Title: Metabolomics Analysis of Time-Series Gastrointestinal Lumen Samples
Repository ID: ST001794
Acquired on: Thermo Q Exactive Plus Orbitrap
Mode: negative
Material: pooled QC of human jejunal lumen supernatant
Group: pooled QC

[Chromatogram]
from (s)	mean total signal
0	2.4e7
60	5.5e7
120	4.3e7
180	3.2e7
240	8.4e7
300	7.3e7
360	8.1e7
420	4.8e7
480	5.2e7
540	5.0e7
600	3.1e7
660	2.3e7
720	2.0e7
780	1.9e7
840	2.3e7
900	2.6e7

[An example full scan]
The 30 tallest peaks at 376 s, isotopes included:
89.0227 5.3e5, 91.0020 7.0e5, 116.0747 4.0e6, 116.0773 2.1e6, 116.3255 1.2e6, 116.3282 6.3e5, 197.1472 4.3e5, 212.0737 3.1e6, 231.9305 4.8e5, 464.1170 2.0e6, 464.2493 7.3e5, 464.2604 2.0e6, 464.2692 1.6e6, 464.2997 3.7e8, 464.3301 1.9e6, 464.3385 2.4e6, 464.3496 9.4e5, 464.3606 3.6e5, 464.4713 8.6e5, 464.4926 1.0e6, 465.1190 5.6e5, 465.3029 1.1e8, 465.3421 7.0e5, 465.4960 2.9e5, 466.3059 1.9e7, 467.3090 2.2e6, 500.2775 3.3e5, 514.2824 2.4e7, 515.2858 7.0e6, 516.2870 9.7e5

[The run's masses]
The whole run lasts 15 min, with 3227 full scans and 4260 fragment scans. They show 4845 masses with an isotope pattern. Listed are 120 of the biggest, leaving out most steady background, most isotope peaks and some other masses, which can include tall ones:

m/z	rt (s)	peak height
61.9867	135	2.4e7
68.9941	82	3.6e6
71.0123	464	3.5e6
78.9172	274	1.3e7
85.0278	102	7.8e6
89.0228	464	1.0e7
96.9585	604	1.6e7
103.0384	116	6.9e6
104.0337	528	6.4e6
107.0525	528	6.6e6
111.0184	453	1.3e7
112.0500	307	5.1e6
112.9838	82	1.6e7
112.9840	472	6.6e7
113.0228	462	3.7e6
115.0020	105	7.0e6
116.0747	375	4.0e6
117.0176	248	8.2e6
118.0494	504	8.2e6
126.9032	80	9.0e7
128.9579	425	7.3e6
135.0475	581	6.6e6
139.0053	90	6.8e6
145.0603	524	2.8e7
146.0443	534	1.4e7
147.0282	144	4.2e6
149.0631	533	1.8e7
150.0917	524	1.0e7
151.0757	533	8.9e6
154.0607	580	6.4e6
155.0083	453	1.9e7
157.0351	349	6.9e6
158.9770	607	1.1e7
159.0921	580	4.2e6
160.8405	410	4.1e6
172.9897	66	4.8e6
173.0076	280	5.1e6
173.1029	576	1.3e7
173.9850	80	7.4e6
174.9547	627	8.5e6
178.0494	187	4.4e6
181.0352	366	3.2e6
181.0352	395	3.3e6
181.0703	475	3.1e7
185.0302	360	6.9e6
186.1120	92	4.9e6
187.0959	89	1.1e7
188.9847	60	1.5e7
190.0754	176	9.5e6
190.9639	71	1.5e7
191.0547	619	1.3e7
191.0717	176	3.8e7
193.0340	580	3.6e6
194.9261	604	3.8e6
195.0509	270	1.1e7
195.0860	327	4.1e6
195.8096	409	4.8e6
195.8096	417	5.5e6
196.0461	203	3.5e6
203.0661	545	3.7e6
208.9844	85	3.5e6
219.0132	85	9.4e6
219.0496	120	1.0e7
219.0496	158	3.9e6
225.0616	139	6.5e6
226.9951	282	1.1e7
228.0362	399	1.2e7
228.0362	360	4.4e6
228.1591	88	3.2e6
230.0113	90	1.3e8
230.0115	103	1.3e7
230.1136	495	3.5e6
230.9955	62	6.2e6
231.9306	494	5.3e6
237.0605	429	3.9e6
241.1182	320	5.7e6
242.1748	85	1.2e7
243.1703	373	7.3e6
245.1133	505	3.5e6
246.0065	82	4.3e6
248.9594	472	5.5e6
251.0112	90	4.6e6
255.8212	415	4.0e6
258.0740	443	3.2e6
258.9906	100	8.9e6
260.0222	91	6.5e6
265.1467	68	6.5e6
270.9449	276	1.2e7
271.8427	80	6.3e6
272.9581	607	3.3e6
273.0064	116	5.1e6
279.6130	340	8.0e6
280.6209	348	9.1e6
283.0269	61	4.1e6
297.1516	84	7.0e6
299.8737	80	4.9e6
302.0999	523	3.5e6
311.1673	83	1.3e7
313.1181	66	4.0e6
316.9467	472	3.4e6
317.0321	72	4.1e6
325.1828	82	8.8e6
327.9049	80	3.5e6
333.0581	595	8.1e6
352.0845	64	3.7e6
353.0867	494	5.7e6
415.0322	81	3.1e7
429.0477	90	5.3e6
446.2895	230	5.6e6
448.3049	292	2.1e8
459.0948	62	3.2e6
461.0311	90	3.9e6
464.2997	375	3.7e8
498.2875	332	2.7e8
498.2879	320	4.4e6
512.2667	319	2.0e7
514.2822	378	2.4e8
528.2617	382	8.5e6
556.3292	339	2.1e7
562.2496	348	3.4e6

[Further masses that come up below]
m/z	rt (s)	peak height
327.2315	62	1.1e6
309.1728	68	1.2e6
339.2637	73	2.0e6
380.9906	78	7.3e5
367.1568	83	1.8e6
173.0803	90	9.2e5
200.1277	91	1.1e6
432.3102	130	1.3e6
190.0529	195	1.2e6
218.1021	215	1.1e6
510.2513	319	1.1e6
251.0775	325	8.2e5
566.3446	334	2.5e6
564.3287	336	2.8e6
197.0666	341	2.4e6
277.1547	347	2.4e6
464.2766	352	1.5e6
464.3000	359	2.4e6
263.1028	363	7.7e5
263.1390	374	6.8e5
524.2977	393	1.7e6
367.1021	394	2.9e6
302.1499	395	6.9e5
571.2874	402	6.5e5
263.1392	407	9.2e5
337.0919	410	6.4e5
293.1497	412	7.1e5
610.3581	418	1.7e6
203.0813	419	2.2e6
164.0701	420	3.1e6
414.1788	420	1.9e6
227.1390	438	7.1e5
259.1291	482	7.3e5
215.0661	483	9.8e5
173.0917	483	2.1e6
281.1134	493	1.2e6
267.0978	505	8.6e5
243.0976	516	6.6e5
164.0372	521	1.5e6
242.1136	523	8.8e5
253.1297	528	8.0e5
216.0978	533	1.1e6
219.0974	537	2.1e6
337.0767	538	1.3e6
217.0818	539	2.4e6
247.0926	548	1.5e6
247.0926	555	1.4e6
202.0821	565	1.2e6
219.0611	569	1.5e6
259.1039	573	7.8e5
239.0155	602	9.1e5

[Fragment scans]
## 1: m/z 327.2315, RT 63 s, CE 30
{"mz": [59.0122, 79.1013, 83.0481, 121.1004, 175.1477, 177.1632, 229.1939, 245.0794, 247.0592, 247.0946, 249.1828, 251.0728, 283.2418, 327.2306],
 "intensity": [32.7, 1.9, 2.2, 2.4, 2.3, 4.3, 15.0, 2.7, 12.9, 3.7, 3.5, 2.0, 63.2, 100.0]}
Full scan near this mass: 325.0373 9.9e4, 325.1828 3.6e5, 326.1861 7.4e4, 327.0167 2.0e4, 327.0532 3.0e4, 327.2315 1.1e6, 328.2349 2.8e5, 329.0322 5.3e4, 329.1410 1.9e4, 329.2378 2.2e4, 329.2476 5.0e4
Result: Lipid FA 22:6 (C22H32O2, [M-H]-); chains and positions are not fixed. Estimated probability 0.93.
Fragment ions: m/z 59.0122 C2H3O2-; m/z 177.1632 C13H21-; m/z 229.1939 C17H25- (loss of C5H6O2); m/z 249.1828 C16H25O2- (loss of C6H6); m/z 283.2418 C21H31- (loss of CO2); m/z 327.2306 C22H31O2- precursor

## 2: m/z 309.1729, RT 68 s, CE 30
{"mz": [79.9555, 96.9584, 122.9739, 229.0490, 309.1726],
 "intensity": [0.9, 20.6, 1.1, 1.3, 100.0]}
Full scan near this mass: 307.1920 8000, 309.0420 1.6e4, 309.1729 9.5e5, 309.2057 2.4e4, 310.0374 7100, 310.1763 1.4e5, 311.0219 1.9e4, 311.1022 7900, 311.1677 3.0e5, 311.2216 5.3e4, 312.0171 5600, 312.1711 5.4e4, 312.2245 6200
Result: Likely C12-ae1s (tentative), CCCCCCCCCCCCOCCOS(=O)(=O)O or a close isomer (C14H30O5S, [M-H]-). Estimated probability 0.81. Class: Organic sulfuric acids and derivatives.
Fragment ions: m/z 96.9584 HO4S-; m/z 122.9739 C2H3O4S-; m/z 309.1726 C14H29O5S- precursor

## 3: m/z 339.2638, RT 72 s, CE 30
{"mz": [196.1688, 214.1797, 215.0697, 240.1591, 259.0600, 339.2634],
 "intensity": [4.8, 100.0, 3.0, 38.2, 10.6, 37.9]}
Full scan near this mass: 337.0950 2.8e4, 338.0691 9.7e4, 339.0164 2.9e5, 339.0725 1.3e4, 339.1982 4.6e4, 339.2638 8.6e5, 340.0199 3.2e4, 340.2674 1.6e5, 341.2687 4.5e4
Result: Likely CUDA (internal standard), O=C(O)CCCCCCCCCCCNC(=O)NC1CCCCC1 or a close isomer (C19H36N2O3, [M-H]-). Estimated probability 0.83.
Candidates for C19H36N2O3 [M-H]-, with the chance of each: CUDA (internal standard), O=C(O)CCCCCCCCCCCNC(=O)NC1CCCCC1: 38%; something else: 62%
Fragment ions: m/z 196.1688 C12H22NO-; m/z 214.1797 C12H24NO2-; m/z 240.1591 C13H22NO3- (loss of C6H13N); m/z 339.2634 C19H35N2O3- precursor

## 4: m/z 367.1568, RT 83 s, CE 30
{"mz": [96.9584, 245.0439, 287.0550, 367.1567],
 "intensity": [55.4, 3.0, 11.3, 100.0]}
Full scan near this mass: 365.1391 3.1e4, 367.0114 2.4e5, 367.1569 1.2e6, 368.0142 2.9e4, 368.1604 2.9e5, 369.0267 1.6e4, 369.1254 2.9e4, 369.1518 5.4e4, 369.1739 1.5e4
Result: Tentatively dehydroepiandrosterone sulfate, CC12CCC3C(CC=C4CC(OS(=O)(=O)O)CCC43C)C1CCC2=O (C19H28O5S, [M-H]-). Estimated probability 0.58. Class: Steroids and steroid derivatives.
Candidates for C19H28O5S [M-H]-, with the chance of each: dehydroepiandrosterone sulfate, CC12CCC3C(CC=C4CC(OS(=O)(=O)O)CCC43C)C1CCC2=O: 58%; CC1CC2C(CC=C3CC(OS(=O)(=O)O)CCC32C)C2CCC(=O)C12: 7%; CC12CCCCC1=CCC1C2CCC2(COS(=O)(=O)O)C(=O)CCC12: 4%; something else: 31%
Fragment ions: m/z 96.9584 HO4S-; m/z 245.0439 C10H13O5S-; m/z 367.1567 C19H27O5S- precursor

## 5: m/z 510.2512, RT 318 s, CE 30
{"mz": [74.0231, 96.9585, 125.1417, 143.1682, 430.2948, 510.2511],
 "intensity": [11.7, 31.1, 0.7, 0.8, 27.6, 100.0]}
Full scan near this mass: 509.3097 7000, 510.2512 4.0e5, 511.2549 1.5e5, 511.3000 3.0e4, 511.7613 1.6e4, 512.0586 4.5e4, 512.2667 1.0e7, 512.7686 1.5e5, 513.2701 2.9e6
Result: Likely CC(CCC(=O)NCC(=O)O)C1CCC2C3CC=C4CC(OS(=O)(=O)O)CCC4(C)C3CCC12C (C26H41NO7S, [M-H]-). Estimated probability 0.75. Class: Steroids and steroid derivatives.
Candidates for C26H41NO7S [M-H]-, with the chance of each: CC(CCC(=O)NCC(=O)O)C1CCC2C3CC=C4CC(OS(=O)(=O)O)CCC4(C)C3CCC12C: 75%; something else: 25%
Fragment ions: m/z 74.0231 C2H4NO2- glycinate; m/z 96.9585 HO4S- hydrogen sulfate; m/z 430.2948 C26H40NO4- (loss of SO3); m/z 510.2511 C26H40NO7S- precursor

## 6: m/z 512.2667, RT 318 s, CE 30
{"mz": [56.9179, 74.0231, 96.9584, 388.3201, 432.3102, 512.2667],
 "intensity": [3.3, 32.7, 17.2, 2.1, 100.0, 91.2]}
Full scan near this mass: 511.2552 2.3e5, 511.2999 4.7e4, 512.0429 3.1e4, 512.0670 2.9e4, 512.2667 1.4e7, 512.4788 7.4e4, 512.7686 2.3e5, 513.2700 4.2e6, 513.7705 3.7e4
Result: Best structure, with high confidence: Sulfoglycolithocholic acid, CC(CCC(=O)NCC(=O)O)C1CCC2C3CCC4CC(OS(=O)(=O)O)CCC4(C)C3CCC12C (C26H43NO7S, [M-H]-). Estimated probability 0.97. Class: Steroids and steroid derivatives.
Candidates for C26H43NO7S [M-H]-, with the chance of each: Sulfoglycolithocholic acid, CC(CCC(=O)NCC(=O)O)C1CCC2C3CCC4CC(OS(=O)(=O)O)CCC4(C)C3CCC12C: 97%; something else: 3%
Fragment ions: m/z 74.0231 C2H4NO2- glycinate; m/z 96.9584 HO4S- hydrogen sulfate; m/z 432.3102 C26H42NO4- (loss of SO3); m/z 512.2667 C26H42NO7S- precursor

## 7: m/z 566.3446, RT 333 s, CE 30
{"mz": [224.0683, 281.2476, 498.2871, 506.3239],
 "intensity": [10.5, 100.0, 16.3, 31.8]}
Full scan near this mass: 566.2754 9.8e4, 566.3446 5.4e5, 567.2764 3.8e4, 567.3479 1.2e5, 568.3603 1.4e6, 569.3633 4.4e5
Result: [M+HCOO]- of LPC 18:1, C26H52NO7P (rule-based lipid annotation).
Fragment ions: m/z 281.2476 C18H33O2-; m/z 506.3239 C25H49NO7P- (loss of C2H4O2)

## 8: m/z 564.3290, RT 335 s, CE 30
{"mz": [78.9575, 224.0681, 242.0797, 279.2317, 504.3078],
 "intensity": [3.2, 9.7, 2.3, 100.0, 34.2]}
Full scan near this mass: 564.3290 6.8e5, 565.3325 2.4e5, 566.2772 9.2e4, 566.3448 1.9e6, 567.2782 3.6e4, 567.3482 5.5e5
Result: Level 3: LPC 18:2 | C26H50NO7P | [M+HCOO]-.
Fragment ions: m/z 279.2317 C18H31O2-; m/z 504.3078 C25H47NO7P- (loss of C2H4O2)

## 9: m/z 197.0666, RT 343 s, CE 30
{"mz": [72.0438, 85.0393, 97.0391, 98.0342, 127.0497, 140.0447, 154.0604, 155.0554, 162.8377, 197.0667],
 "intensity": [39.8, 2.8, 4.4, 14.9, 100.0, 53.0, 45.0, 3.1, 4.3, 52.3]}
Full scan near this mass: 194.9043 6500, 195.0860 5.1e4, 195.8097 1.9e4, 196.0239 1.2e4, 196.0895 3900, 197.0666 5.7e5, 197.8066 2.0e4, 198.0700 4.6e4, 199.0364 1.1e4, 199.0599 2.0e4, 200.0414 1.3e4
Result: Level 2: 5-Acetylamino-6-amino-3-methyluracil | C7H10N4O3 | [M-H]- | CC(=O)Nc1c(N)[nH]c(=O)n(C)c1=O. Belongs to Organic nitrogen compounds / Organonitrogen compounds.
Fragment ions: m/z 72.0438 C3H6NO-; m/z 85.0393 C3H5N2O-; m/z 97.0391 C4H5N2O-; m/z 98.0342 C3H4N3O- (loss of C4H5NO2); m/z 127.0497 C5H7N2O2- (loss of C2H2N2O); m/z 140.0447 C5H6N3O2- (*c1c(N)[nH]c(=O)n(C)c1=O); m/z 154.0604 C6H8N3O2- (loss of HNCO); m/z 155.0554 C5H7N4O2- (loss of C2H2O); m/z 197.0667 C7H9N4O3- precursor

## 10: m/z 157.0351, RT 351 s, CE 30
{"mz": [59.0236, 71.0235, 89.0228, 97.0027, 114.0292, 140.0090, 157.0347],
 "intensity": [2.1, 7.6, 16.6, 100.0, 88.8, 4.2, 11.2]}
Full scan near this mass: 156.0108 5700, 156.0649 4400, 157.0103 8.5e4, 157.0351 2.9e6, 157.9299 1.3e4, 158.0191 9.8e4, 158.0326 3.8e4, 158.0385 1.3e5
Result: Level 2: Allantoin | C4H6N4O3 | [M-H]- | N1C(=O)NC(NC(N)=O)C1=O Could also be allantonin (NC(=O)Nc1[nH]c(=O)[nH]c1O). Belongs to Organoheterocyclic compounds > Azoles.
Fragment ions: m/z 71.0235 C2H3N2O- (loss of C2H2N2O2); m/z 97.0027 C3HN2O2- (loss of CH4N2O); m/z 114.0292 C3H4N3O2- (loss of HNCO); m/z 140.0090 C4H2N3O3- (loss of NH3); m/z 157.0347 C4H5N4O3- precursor

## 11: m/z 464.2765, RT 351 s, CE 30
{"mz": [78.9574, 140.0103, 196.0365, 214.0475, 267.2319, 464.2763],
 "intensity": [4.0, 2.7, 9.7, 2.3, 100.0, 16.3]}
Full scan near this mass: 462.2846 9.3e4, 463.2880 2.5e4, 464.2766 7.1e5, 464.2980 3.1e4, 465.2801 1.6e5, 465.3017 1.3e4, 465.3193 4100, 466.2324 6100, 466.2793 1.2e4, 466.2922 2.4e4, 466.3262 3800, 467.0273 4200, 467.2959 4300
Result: lysophosphatidylethanolamine; LPE 17:1; C22H44NO7P; [M-H]-.
Fragment ions: m/z 78.9574 O3P-; m/z 267.2319 C17H31O2-; m/z 464.2763 C22H43NO7P- precursor

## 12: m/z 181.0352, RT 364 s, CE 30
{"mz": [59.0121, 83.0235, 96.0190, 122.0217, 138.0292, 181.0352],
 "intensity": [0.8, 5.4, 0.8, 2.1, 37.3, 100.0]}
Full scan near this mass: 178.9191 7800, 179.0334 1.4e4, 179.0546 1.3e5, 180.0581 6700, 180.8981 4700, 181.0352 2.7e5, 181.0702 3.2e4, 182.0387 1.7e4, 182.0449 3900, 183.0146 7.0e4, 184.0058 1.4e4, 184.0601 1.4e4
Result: Tentatively 1-methyluric acid, Cn1c(=O)[nH]c2[nH]c(=O)[nH]c2c1=O (C6H6N4O3, [M-H]-). Estimated probability 0.59. Class: Imidazopyrimidines.
Candidates for C6H6N4O3 [M-H]-, with the chance of each: 1-methyluric acid, Cn1c(=O)[nH]c2[nH]c(=O)[nH]c2c1=O: 59%; 9-Methyluric acid, Cn1c(=O)[nH]c2c(=O)[nH]c(=O)[nH]c21: 3%; something else: 38%
Fragment ions: m/z 83.0235 C3H3N2O- (loss of C3H2N2O2); m/z 138.0292 C5H4N3O2- (loss of HNCO); m/z 181.0352 C6H5N4O3- precursor

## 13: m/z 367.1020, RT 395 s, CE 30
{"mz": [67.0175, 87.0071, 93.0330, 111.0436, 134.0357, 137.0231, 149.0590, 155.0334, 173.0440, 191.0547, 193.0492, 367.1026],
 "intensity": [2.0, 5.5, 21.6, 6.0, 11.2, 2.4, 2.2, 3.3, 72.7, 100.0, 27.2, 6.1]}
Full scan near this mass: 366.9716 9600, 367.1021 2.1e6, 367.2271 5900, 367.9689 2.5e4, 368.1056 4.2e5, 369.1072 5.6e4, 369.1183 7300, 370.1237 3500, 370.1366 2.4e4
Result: C17H20O9, seen as [M-H]-. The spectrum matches 3-O-Feruloylquinic acid, COc1cc(C=CC(=O)OC2CC(O)(C(=O)O)CC(O)C2O)ccc1O (MSI level 2). Class: Organooxygen compounds.
Fragment ions: m/z 67.0175 C4H3O-; m/z 87.0071 C3H3O3-; m/z 93.0330 C6H5O-; m/z 111.0436 C6H7O2-; m/z 137.0231 C7H5O3-; m/z 149.0590 C9H9O2- (*C=Cc1ccc(O)c(OC)c1); m/z 155.0334 C7H7O4-; m/z 173.0440 C7H9O5- (*C1CC(O)(C(=O)O)CC(O)C1O); m/z 191.0547 C7H11O6- quinate; m/z 193.0492 C10H9O4- (*OC(=O)C=Cc1ccc(O)c(OC)c1); m/z 367.1026 C17H19O9- precursor

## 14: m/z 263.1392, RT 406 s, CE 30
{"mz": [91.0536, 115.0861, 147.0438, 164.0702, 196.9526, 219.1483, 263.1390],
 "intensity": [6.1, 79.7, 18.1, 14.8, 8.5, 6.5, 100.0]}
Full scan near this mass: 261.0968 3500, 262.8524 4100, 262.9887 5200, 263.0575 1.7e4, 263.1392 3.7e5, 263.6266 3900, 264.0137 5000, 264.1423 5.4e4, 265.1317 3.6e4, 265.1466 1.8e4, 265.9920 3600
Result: Level 2: Valylphenylalanine | C14H20N2O3 | [M-H]- | c1ccc(CC(NC(=O)C(N)C(C)C)C(=O)O)cc1. (Carboxylic acids and derivatives).
Fragment ions: m/z 91.0536 C7H7- (*Cc1ccccc1); m/z 115.0861 C5H11N2O- (*NC(=O)C(N)C(C)C); m/z 147.0438 C9H7O2- (*C(Cc1ccccc1)C(=O)O); m/z 164.0702 C9H10NO2- (*NC(Cc1ccccc1)C(=O)O); m/z 219.1483 C13H19N2O- (loss of CO2); m/z 263.1390 C14H19N2O3- precursor

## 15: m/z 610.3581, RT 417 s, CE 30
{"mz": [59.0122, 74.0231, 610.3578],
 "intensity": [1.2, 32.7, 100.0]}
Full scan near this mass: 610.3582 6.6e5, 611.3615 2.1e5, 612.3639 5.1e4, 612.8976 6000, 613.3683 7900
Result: [M-H]- of C32H53NO10; a weak lead is CC(CCC(=O)NCC(=O)O)C1CCC2C3CCC4CC(OC5OC(CO)C(O)C(O)C5O)CCC4(C)C3CC(O)C12C or something close to it. Estimated probability 0.55.
Fragment ions: m/z 74.0231 C2H4NO2-; m/z 610.3578 C32H52NO10- precursor

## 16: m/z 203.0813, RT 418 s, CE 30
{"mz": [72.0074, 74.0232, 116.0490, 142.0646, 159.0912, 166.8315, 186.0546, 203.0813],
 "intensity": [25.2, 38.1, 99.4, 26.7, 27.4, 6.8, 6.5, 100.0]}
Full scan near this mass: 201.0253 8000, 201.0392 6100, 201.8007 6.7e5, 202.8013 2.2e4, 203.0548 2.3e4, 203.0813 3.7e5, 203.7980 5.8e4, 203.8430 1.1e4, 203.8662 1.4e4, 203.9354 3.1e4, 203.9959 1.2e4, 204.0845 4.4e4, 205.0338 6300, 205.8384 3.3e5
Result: Level 2: Tryptophan | C11H12N2O2 | [M-H]- | NC(Cc1c[nH]c2ccccc12)C(=O)O. Class: Indoles and derivatives.
Fragment ions: m/z 72.0074 C2H2NO2-; m/z 74.0232 C2H4NO2- glycinate; m/z 116.0490 C8H6N- (*c1c[nH]c2ccccc12); m/z 142.0646 C10H8N- (loss of CH3NO2); m/z 159.0912 C10H11N2- (loss of CO2); m/z 186.0546 C11H8NO2- (loss of NH3); m/z 203.0813 C11H11N2O2- precursor

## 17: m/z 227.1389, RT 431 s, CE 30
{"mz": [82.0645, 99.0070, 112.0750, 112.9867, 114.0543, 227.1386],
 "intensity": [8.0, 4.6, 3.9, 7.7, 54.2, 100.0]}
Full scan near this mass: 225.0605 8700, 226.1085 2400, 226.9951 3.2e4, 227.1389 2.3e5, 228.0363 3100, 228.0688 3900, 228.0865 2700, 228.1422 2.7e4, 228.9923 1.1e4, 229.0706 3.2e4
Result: Likely Leucylproline, CC(C)CC(N)C(=O)N1CCCC1C(=O)O or a close isomer (C11H20N2O3, [M-H]-). Estimated probability 0.73. Class: Carboxylic acids and derivatives.
Fragment ions: m/z 82.0645 C5H8N-; m/z 99.0070 C4H3O3-; m/z 112.0750 C6H10NO-; m/z 114.0543 C5H8NO2-; m/z 227.1386 C11H19N2O3- precursor

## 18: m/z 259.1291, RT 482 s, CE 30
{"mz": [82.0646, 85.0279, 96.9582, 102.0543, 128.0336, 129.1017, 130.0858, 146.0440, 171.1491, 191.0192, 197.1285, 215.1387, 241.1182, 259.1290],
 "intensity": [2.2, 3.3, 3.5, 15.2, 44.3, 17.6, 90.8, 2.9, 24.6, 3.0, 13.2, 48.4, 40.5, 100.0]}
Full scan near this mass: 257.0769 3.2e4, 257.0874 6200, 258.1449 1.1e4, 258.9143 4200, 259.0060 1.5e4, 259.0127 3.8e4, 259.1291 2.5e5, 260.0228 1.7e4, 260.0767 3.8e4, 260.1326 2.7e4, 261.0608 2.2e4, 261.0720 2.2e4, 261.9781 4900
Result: [M-H]- of C11H20N2O5; a weak lead is Leu-Glu, CC(C)CC(N)C(=O)NC(CCC(=O)O)C(=O)O or something close to it. Estimated probability 0.69. Class: Carboxylic acids and derivatives.
Candidates for C11H20N2O5 [M-H]-, with the chance of each: Leu-Glu, CC(C)CC(N)C(=O)NC(CCC(=O)O)C(=O)O: 10%; Isoleucylglutamate, CCC(C)C(N)C(=O)NC(CCC(=O)O)C(=O)O: 7%; something else: 83%
Fragment ions: m/z 102.0543 C4H8NO2-; m/z 128.0336 C5H6NO3-; m/z 129.1017 C6H13N2O-; m/z 130.0858 C6H12NO2-; m/z 171.1491 C9H19N2O- (loss of C2O4); m/z 197.1285 C10H17N2O2- (loss of CH2O3); m/z 215.1387 C10H19N2O3- (loss of CO2); m/z 241.1182 C11H17N2O4- (loss of H2O); m/z 259.1290 C11H19N2O5- precursor

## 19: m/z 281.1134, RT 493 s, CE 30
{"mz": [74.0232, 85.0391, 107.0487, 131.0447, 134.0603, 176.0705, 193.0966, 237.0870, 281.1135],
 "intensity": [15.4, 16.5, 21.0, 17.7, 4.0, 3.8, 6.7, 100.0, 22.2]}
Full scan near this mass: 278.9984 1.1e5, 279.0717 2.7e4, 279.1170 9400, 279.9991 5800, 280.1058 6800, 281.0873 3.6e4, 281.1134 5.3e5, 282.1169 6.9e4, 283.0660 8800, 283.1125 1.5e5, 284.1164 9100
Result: Likely tyrosylthreonine, CC(O)C(NC(=O)C(N)Cc1ccc(O)cc1)C(=O)O or a close isomer (C13H18N2O5, [M-H]-). Estimated probability 0.78. Class: Carboxylic acids and derivatives.
Fragment ions: m/z 74.0232 C2H4NO2-; m/z 85.0391 C3H5N2O-; m/z 107.0487 C7H7O-; m/z 131.0447 C4H7N2O3-; m/z 193.0966 C10H13N2O2- (loss of C3H4O3); m/z 237.0870 C11H13N2O4- (loss of C2H4O); m/z 281.1135 C13H17N2O5- precursor

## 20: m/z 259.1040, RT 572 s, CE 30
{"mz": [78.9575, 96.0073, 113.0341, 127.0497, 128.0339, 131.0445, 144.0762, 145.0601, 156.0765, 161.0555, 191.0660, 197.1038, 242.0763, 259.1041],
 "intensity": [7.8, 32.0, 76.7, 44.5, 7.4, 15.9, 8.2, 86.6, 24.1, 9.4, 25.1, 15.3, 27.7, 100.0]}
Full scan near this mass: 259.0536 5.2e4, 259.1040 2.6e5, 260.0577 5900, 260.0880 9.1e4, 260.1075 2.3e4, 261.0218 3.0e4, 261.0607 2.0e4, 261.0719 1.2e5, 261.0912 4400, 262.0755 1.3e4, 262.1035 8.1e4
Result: [M-H]- of C9H16N4O5; a weak lead is Asn-Gln, NC(=O)CCC(NC(=O)C(N)CC(N)=O)C(=O)O or something close to it. Estimated probability 0.54. Class: Carboxylic acids and derivatives.
Fragment ions: m/z 96.0073 C4H2NO2-; m/z 113.0341 C4H5N2O2-; m/z 127.0497 C5H7N2O2-; m/z 128.0339 C5H6NO3-; m/z 131.0445 C4H7N2O3-; m/z 144.0762 C5H10N3O2-; m/z 145.0601 C5H9N2O3-; m/z 156.0765 C6H10N3O2-; m/z 161.0555 C5H9N2O4- (loss of C4H6N2O); m/z 191.0660 C6H11N2O5- (loss of C3H4N2); m/z 197.1038 C8H13N4O2- (loss of CH2O3); m/z 242.0763 C9H12N3O5- (loss of NH3); m/z 259.1041 C9H15N4O5- precursor

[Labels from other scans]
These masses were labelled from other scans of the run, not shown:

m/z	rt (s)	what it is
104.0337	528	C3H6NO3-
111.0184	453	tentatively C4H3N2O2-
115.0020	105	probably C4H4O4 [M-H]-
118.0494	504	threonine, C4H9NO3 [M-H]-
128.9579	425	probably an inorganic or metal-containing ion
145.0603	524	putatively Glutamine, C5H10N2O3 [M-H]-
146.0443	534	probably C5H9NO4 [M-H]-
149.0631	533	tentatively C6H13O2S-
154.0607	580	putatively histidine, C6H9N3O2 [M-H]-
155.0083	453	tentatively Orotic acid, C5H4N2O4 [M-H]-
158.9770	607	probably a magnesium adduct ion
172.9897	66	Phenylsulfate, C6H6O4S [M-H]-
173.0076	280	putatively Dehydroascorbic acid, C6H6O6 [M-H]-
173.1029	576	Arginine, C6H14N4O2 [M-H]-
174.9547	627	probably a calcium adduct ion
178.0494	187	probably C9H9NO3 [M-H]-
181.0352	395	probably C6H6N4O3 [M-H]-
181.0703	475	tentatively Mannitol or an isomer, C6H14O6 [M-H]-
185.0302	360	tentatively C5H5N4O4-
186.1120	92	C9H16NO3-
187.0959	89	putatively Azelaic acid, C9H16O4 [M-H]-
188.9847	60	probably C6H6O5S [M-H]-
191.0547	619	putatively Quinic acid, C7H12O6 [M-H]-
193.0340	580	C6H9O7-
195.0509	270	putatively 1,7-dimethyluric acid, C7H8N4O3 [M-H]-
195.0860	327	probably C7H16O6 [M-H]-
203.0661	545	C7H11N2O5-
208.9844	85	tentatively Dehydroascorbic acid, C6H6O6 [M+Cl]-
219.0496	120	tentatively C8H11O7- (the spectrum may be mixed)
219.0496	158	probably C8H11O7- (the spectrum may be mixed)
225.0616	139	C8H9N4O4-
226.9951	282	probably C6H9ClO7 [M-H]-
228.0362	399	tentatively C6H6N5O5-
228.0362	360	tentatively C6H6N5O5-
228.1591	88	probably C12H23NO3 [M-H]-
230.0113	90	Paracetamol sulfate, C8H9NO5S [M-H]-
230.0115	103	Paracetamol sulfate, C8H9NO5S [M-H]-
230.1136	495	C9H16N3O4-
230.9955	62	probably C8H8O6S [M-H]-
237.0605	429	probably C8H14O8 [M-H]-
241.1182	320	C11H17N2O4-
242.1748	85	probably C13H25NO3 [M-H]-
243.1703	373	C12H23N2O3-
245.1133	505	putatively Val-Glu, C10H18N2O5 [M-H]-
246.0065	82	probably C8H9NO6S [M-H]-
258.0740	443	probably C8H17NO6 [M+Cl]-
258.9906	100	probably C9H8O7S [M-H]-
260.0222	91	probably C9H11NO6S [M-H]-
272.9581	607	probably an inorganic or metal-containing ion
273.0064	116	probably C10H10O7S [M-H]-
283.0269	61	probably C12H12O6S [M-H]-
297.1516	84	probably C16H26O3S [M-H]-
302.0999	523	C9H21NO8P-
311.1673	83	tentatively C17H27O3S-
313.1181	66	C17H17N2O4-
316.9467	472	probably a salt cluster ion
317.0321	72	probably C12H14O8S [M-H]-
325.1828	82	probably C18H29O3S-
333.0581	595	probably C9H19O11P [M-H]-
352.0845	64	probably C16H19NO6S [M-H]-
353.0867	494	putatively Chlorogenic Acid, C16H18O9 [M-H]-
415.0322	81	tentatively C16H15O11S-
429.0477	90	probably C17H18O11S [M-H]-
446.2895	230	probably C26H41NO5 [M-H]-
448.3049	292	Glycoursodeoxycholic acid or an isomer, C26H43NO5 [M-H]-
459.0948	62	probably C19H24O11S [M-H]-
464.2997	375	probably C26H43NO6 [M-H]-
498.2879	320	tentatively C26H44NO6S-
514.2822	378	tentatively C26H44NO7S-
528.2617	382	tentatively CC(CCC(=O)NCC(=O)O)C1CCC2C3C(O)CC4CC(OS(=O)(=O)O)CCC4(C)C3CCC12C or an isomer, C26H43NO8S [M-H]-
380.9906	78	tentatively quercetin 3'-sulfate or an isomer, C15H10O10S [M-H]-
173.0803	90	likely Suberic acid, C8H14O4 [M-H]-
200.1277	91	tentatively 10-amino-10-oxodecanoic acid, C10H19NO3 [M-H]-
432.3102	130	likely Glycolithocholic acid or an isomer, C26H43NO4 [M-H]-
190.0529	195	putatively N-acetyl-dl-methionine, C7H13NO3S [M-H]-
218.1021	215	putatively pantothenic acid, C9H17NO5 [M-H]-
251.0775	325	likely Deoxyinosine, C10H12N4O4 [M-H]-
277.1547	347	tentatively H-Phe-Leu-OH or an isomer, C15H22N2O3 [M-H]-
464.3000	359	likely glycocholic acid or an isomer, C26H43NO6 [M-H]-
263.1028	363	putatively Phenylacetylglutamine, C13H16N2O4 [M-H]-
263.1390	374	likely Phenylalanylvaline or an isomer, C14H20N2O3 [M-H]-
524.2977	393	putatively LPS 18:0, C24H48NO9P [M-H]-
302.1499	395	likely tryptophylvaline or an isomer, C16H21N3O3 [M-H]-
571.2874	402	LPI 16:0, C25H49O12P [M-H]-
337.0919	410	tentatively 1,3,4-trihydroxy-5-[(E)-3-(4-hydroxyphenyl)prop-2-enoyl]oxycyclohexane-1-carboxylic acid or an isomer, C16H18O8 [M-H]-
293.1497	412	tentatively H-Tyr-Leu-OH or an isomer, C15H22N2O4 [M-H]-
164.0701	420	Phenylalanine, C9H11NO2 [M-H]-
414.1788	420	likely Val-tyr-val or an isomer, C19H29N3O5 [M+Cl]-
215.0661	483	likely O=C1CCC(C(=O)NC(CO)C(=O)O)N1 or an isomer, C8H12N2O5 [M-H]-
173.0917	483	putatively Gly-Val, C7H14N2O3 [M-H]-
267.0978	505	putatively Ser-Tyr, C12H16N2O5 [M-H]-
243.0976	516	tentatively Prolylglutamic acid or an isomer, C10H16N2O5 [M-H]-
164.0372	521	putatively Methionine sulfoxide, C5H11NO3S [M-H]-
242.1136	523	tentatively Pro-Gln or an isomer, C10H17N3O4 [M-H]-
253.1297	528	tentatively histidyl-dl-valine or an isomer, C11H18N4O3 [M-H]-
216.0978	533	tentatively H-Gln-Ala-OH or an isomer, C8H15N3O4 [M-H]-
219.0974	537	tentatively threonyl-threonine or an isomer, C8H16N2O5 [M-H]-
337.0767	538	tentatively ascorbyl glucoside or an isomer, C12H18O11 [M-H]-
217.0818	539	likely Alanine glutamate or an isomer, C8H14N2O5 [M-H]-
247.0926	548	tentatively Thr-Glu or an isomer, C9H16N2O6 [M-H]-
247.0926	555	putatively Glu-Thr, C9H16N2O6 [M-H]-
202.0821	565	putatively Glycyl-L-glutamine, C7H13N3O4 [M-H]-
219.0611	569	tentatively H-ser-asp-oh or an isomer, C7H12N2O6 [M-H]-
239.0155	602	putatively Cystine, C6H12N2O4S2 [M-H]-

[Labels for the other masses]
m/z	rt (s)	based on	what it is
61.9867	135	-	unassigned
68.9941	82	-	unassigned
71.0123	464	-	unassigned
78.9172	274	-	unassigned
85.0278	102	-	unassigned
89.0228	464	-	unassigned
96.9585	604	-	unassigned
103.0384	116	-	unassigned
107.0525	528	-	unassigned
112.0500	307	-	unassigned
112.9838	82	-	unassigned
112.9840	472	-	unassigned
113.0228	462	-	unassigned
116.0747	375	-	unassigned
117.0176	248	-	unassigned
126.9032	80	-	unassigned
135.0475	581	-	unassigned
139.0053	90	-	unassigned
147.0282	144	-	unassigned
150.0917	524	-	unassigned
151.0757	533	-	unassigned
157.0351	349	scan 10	putatively Allantoin or an isomer, C4H6N4O3 [M-H]-
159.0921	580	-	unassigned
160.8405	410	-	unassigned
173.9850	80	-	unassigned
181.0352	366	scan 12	tentatively 1-methyluric acid, C6H6N4O3 [M-H]-
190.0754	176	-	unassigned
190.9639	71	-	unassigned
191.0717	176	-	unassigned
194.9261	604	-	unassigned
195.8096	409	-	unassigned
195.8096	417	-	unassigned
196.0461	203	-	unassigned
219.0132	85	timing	probably [M+HCOO]- of the molecule that gives 208.9844 (tentatively Dehydroascorbic acid)
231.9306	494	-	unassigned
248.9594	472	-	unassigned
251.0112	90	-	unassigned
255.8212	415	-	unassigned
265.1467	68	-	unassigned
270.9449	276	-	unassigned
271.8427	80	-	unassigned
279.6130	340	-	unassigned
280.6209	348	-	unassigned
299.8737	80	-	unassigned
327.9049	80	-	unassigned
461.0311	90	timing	probably [2M-H]- of the molecule that gives 230.0113 (Paracetamol sulfate)
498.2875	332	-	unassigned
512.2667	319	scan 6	Sulfoglycolithocholic acid, C26H43NO7S [M-H]-
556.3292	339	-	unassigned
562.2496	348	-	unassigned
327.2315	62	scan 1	FA 22:6, C22H32O2 [M-H]-
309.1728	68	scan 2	likely C12-ae1s (tentative) or an isomer, C14H30O5S [M-H]-, usually a lab contaminant
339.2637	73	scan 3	likely CUDA (internal standard) or an isomer, C19H36N2O3 [M-H]-, often an added standard
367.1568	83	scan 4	tentatively dehydroepiandrosterone sulfate, C19H28O5S [M-H]-
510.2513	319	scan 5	likely CC(CCC(=O)NCC(=O)O)C1CCC2C3CC=C4CC(OS(=O)(=O)O)CCC4(C)C3CCC12C, C26H41NO7S [M-H]-
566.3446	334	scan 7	LPC 18:1, C26H52NO7P [M+HCOO]-
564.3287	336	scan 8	LPC 18:2, C26H50NO7P [M+HCOO]-
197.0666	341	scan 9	putatively 5-Acetylamino-6-amino-3-methyluracil, C7H10N4O3 [M-H]-
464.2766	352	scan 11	LPE 17:1, C22H44NO7P [M-H]-
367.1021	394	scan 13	putatively 3-O-Feruloylquinic acid, C17H20O9 [M-H]-
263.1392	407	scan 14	putatively Valylphenylalanine, C14H20N2O3 [M-H]-
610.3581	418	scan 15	tentatively CC(CCC(=O)NCC(=O)O)C1CCC2C3CCC4CC(OC5OC(CO)C(O)C(O)C5O)CCC4(C)C3CC(O)C12C or an isomer, C32H53NO10 [M-H]-
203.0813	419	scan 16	putatively Tryptophan, C11H12N2O2 [M-H]-
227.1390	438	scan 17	likely Leucylproline or an isomer, C11H20N2O3 [M-H]-
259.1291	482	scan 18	tentatively Leu-Glu or an isomer, C11H20N2O5 [M-H]-
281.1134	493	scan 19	likely tyrosylthreonine or an isomer, C13H18N2O5 [M-H]-
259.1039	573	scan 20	tentatively Asn-Gln or an isomer, C9H16N4O5 [M-H]-

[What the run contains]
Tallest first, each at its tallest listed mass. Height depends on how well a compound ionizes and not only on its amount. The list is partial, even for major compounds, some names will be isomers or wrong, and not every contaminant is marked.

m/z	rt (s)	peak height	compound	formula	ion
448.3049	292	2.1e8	Glycoursodeoxycholic acid or an isomer	C26H43NO5	[M-H]-
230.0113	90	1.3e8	Paracetamol sulfate	C8H9NO5S	[M-H]-
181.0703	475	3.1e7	tentatively Mannitol or an isomer	C6H14O6	[M-H]-
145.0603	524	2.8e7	putatively Glutamine	C5H10N2O3	[M-H]-
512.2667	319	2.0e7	Sulfoglycolithocholic acid	C26H43NO7S	[M-H]-
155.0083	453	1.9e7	tentatively Orotic acid	C5H4N2O4	[M-H]-
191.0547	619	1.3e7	putatively Quinic acid	C7H12O6	[M-H]-
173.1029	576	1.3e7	Arginine	C6H14N4O2	[M-H]-
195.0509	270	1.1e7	putatively 1,7-dimethyluric acid	C7H8N4O3	[M-H]-
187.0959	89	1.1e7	putatively Azelaic acid	C9H16O4	[M-H]-
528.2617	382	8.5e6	tentatively CC(CCC(=O)NCC(=O)O)C1CCC2C3C(O)CC4CC(OS(=O)(=O)O)CCC4(C)C3CCC12C or an isomer	C26H43NO8S	[M-H]-
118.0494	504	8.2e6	threonine	C4H9NO3	[M-H]-
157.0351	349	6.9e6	putatively Allantoin or an isomer	C4H6N4O3	[M-H]-
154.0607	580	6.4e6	putatively histidine	C6H9N3O2	[M-H]-
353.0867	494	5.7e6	putatively Chlorogenic Acid	C16H18O9	[M-H]-
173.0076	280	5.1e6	putatively Dehydroascorbic acid	C6H6O6	[M-H]-
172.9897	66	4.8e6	Phenylsulfate	C6H6O4S	[M-H]-
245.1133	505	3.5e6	putatively Val-Glu	C10H18N2O5	[M-H]-
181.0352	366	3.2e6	tentatively 1-methyluric acid	C6H6N4O3	[M-H]-
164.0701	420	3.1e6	Phenylalanine	C9H11NO2	[M-H]-
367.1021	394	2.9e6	putatively 3-O-Feruloylquinic acid	C17H20O9	[M-H]-
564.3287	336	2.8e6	LPC 18:2	C26H50NO7P	[M+HCOO]-
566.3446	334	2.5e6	LPC 18:1	C26H52NO7P	[M+HCOO]-
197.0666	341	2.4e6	putatively 5-Acetylamino-6-amino-3-methyluracil	C7H10N4O3	[M-H]-
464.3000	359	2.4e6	likely glycocholic acid or an isomer	C26H43NO6	[M-H]-
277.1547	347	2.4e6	tentatively H-Phe-Leu-OH or an isomer	C15H22N2O3	[M-H]-
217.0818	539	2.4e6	likely Alanine glutamate or an isomer	C8H14N2O5	[M-H]-
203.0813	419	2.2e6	putatively Tryptophan	C11H12N2O2	[M-H]-
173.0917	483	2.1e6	putatively Gly-Val	C7H14N2O3	[M-H]-
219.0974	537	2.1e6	tentatively threonyl-threonine or an isomer	C8H16N2O5	[M-H]-
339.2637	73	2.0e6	likely CUDA (internal standard) or an isomer, often an added standard	C19H36N2O3	[M-H]-
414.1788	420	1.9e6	likely Val-tyr-val or an isomer	C19H29N3O5	[M+Cl]-
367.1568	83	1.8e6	tentatively dehydroepiandrosterone sulfate	C19H28O5S	[M-H]-
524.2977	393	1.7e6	putatively LPS 18:0	C24H48NO9P	[M-H]-
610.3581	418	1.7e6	tentatively CC(CCC(=O)NCC(=O)O)C1CCC2C3CCC4CC(OC5OC(CO)C(O)C(O)C5O)CCC4(C)C3CC(O)C12C or an isomer	C32H53NO10	[M-H]-
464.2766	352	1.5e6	LPE 17:1	C22H44NO7P	[M-H]-
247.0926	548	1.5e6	tentatively Thr-Glu or an isomer	C9H16N2O6	[M-H]-
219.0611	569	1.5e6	tentatively H-ser-asp-oh or an isomer	C7H12N2O6	[M-H]-
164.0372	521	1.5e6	putatively Methionine sulfoxide	C5H11NO3S	[M-H]-
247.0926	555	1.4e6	putatively Glu-Thr	C9H16N2O6	[M-H]-
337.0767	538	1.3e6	tentatively ascorbyl glucoside or an isomer	C12H18O11	[M-H]-
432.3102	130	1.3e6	likely Glycolithocholic acid or an isomer	C26H43NO4	[M-H]-
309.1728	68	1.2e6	likely C12-ae1s (tentative) or an isomer, usually a lab contaminant	C14H30O5S	[M-H]-
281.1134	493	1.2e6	likely tyrosylthreonine or an isomer	C13H18N2O5	[M-H]-
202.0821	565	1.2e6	putatively Glycyl-L-glutamine	C7H13N3O4	[M-H]-
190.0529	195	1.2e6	putatively N-acetyl-dl-methionine	C7H13NO3S	[M-H]-
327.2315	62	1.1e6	FA 22:6	C22H32O2	[M-H]-
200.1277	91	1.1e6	tentatively 10-amino-10-oxodecanoic acid	C10H19NO3	[M-H]-
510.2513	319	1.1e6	likely CC(CCC(=O)NCC(=O)O)C1CCC2C3CC=C4CC(OS(=O)(=O)O)CCC4(C)C3CCC12C	C26H41NO7S	[M-H]-
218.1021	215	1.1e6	putatively pantothenic acid	C9H17NO5	[M-H]-
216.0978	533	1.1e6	tentatively H-Gln-Ala-OH or an isomer	C8H15N3O4	[M-H]-
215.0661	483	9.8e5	likely O=C1CCC(C(=O)NC(CO)C(=O)O)N1 or an isomer	C8H12N2O5	[M-H]-
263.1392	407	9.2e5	putatively Valylphenylalanine	C14H20N2O3	[M-H]-
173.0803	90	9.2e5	likely Suberic acid	C8H14O4	[M-H]-
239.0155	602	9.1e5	putatively Cystine	C6H12N2O4S2	[M-H]-
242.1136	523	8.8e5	tentatively Pro-Gln or an isomer	C10H17N3O4	[M-H]-
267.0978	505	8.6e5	putatively Ser-Tyr	C12H16N2O5	[M-H]-
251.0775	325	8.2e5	likely Deoxyinosine	C10H12N4O4	[M-H]-
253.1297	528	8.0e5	tentatively histidyl-dl-valine or an isomer	C11H18N4O3	[M-H]-
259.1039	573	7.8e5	tentatively Asn-Gln or an isomer	C9H16N4O5	[M-H]-
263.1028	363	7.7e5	putatively Phenylacetylglutamine	C13H16N2O4	[M-H]-
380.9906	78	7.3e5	tentatively quercetin 3'-sulfate or an isomer	C15H10O10S	[M-H]-
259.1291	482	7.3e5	tentatively Leu-Glu or an isomer	C11H20N2O5	[M-H]-
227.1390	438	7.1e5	likely Leucylproline or an isomer	C11H20N2O3	[M-H]-
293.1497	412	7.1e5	tentatively H-Tyr-Leu-OH or an isomer	C15H22N2O4	[M-H]-
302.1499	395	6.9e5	likely tryptophylvaline or an isomer	C16H21N3O3	[M-H]-
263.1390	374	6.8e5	likely Phenylalanylvaline or an isomer	C14H20N2O3	[M-H]-
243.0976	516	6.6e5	tentatively Prolylglutamic acid or an isomer	C10H16N2O5	[M-H]-
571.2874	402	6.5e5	LPI 16:0	C25H49O12P	[M-H]-
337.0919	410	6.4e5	tentatively 1,3,4-trihydroxy-5-[(E)-3-(4-hydroxyphenyl)prop-2-enoyl]oxycyclohexane-1-carboxylic acid or an isomer	C16H18O8	[M-H]-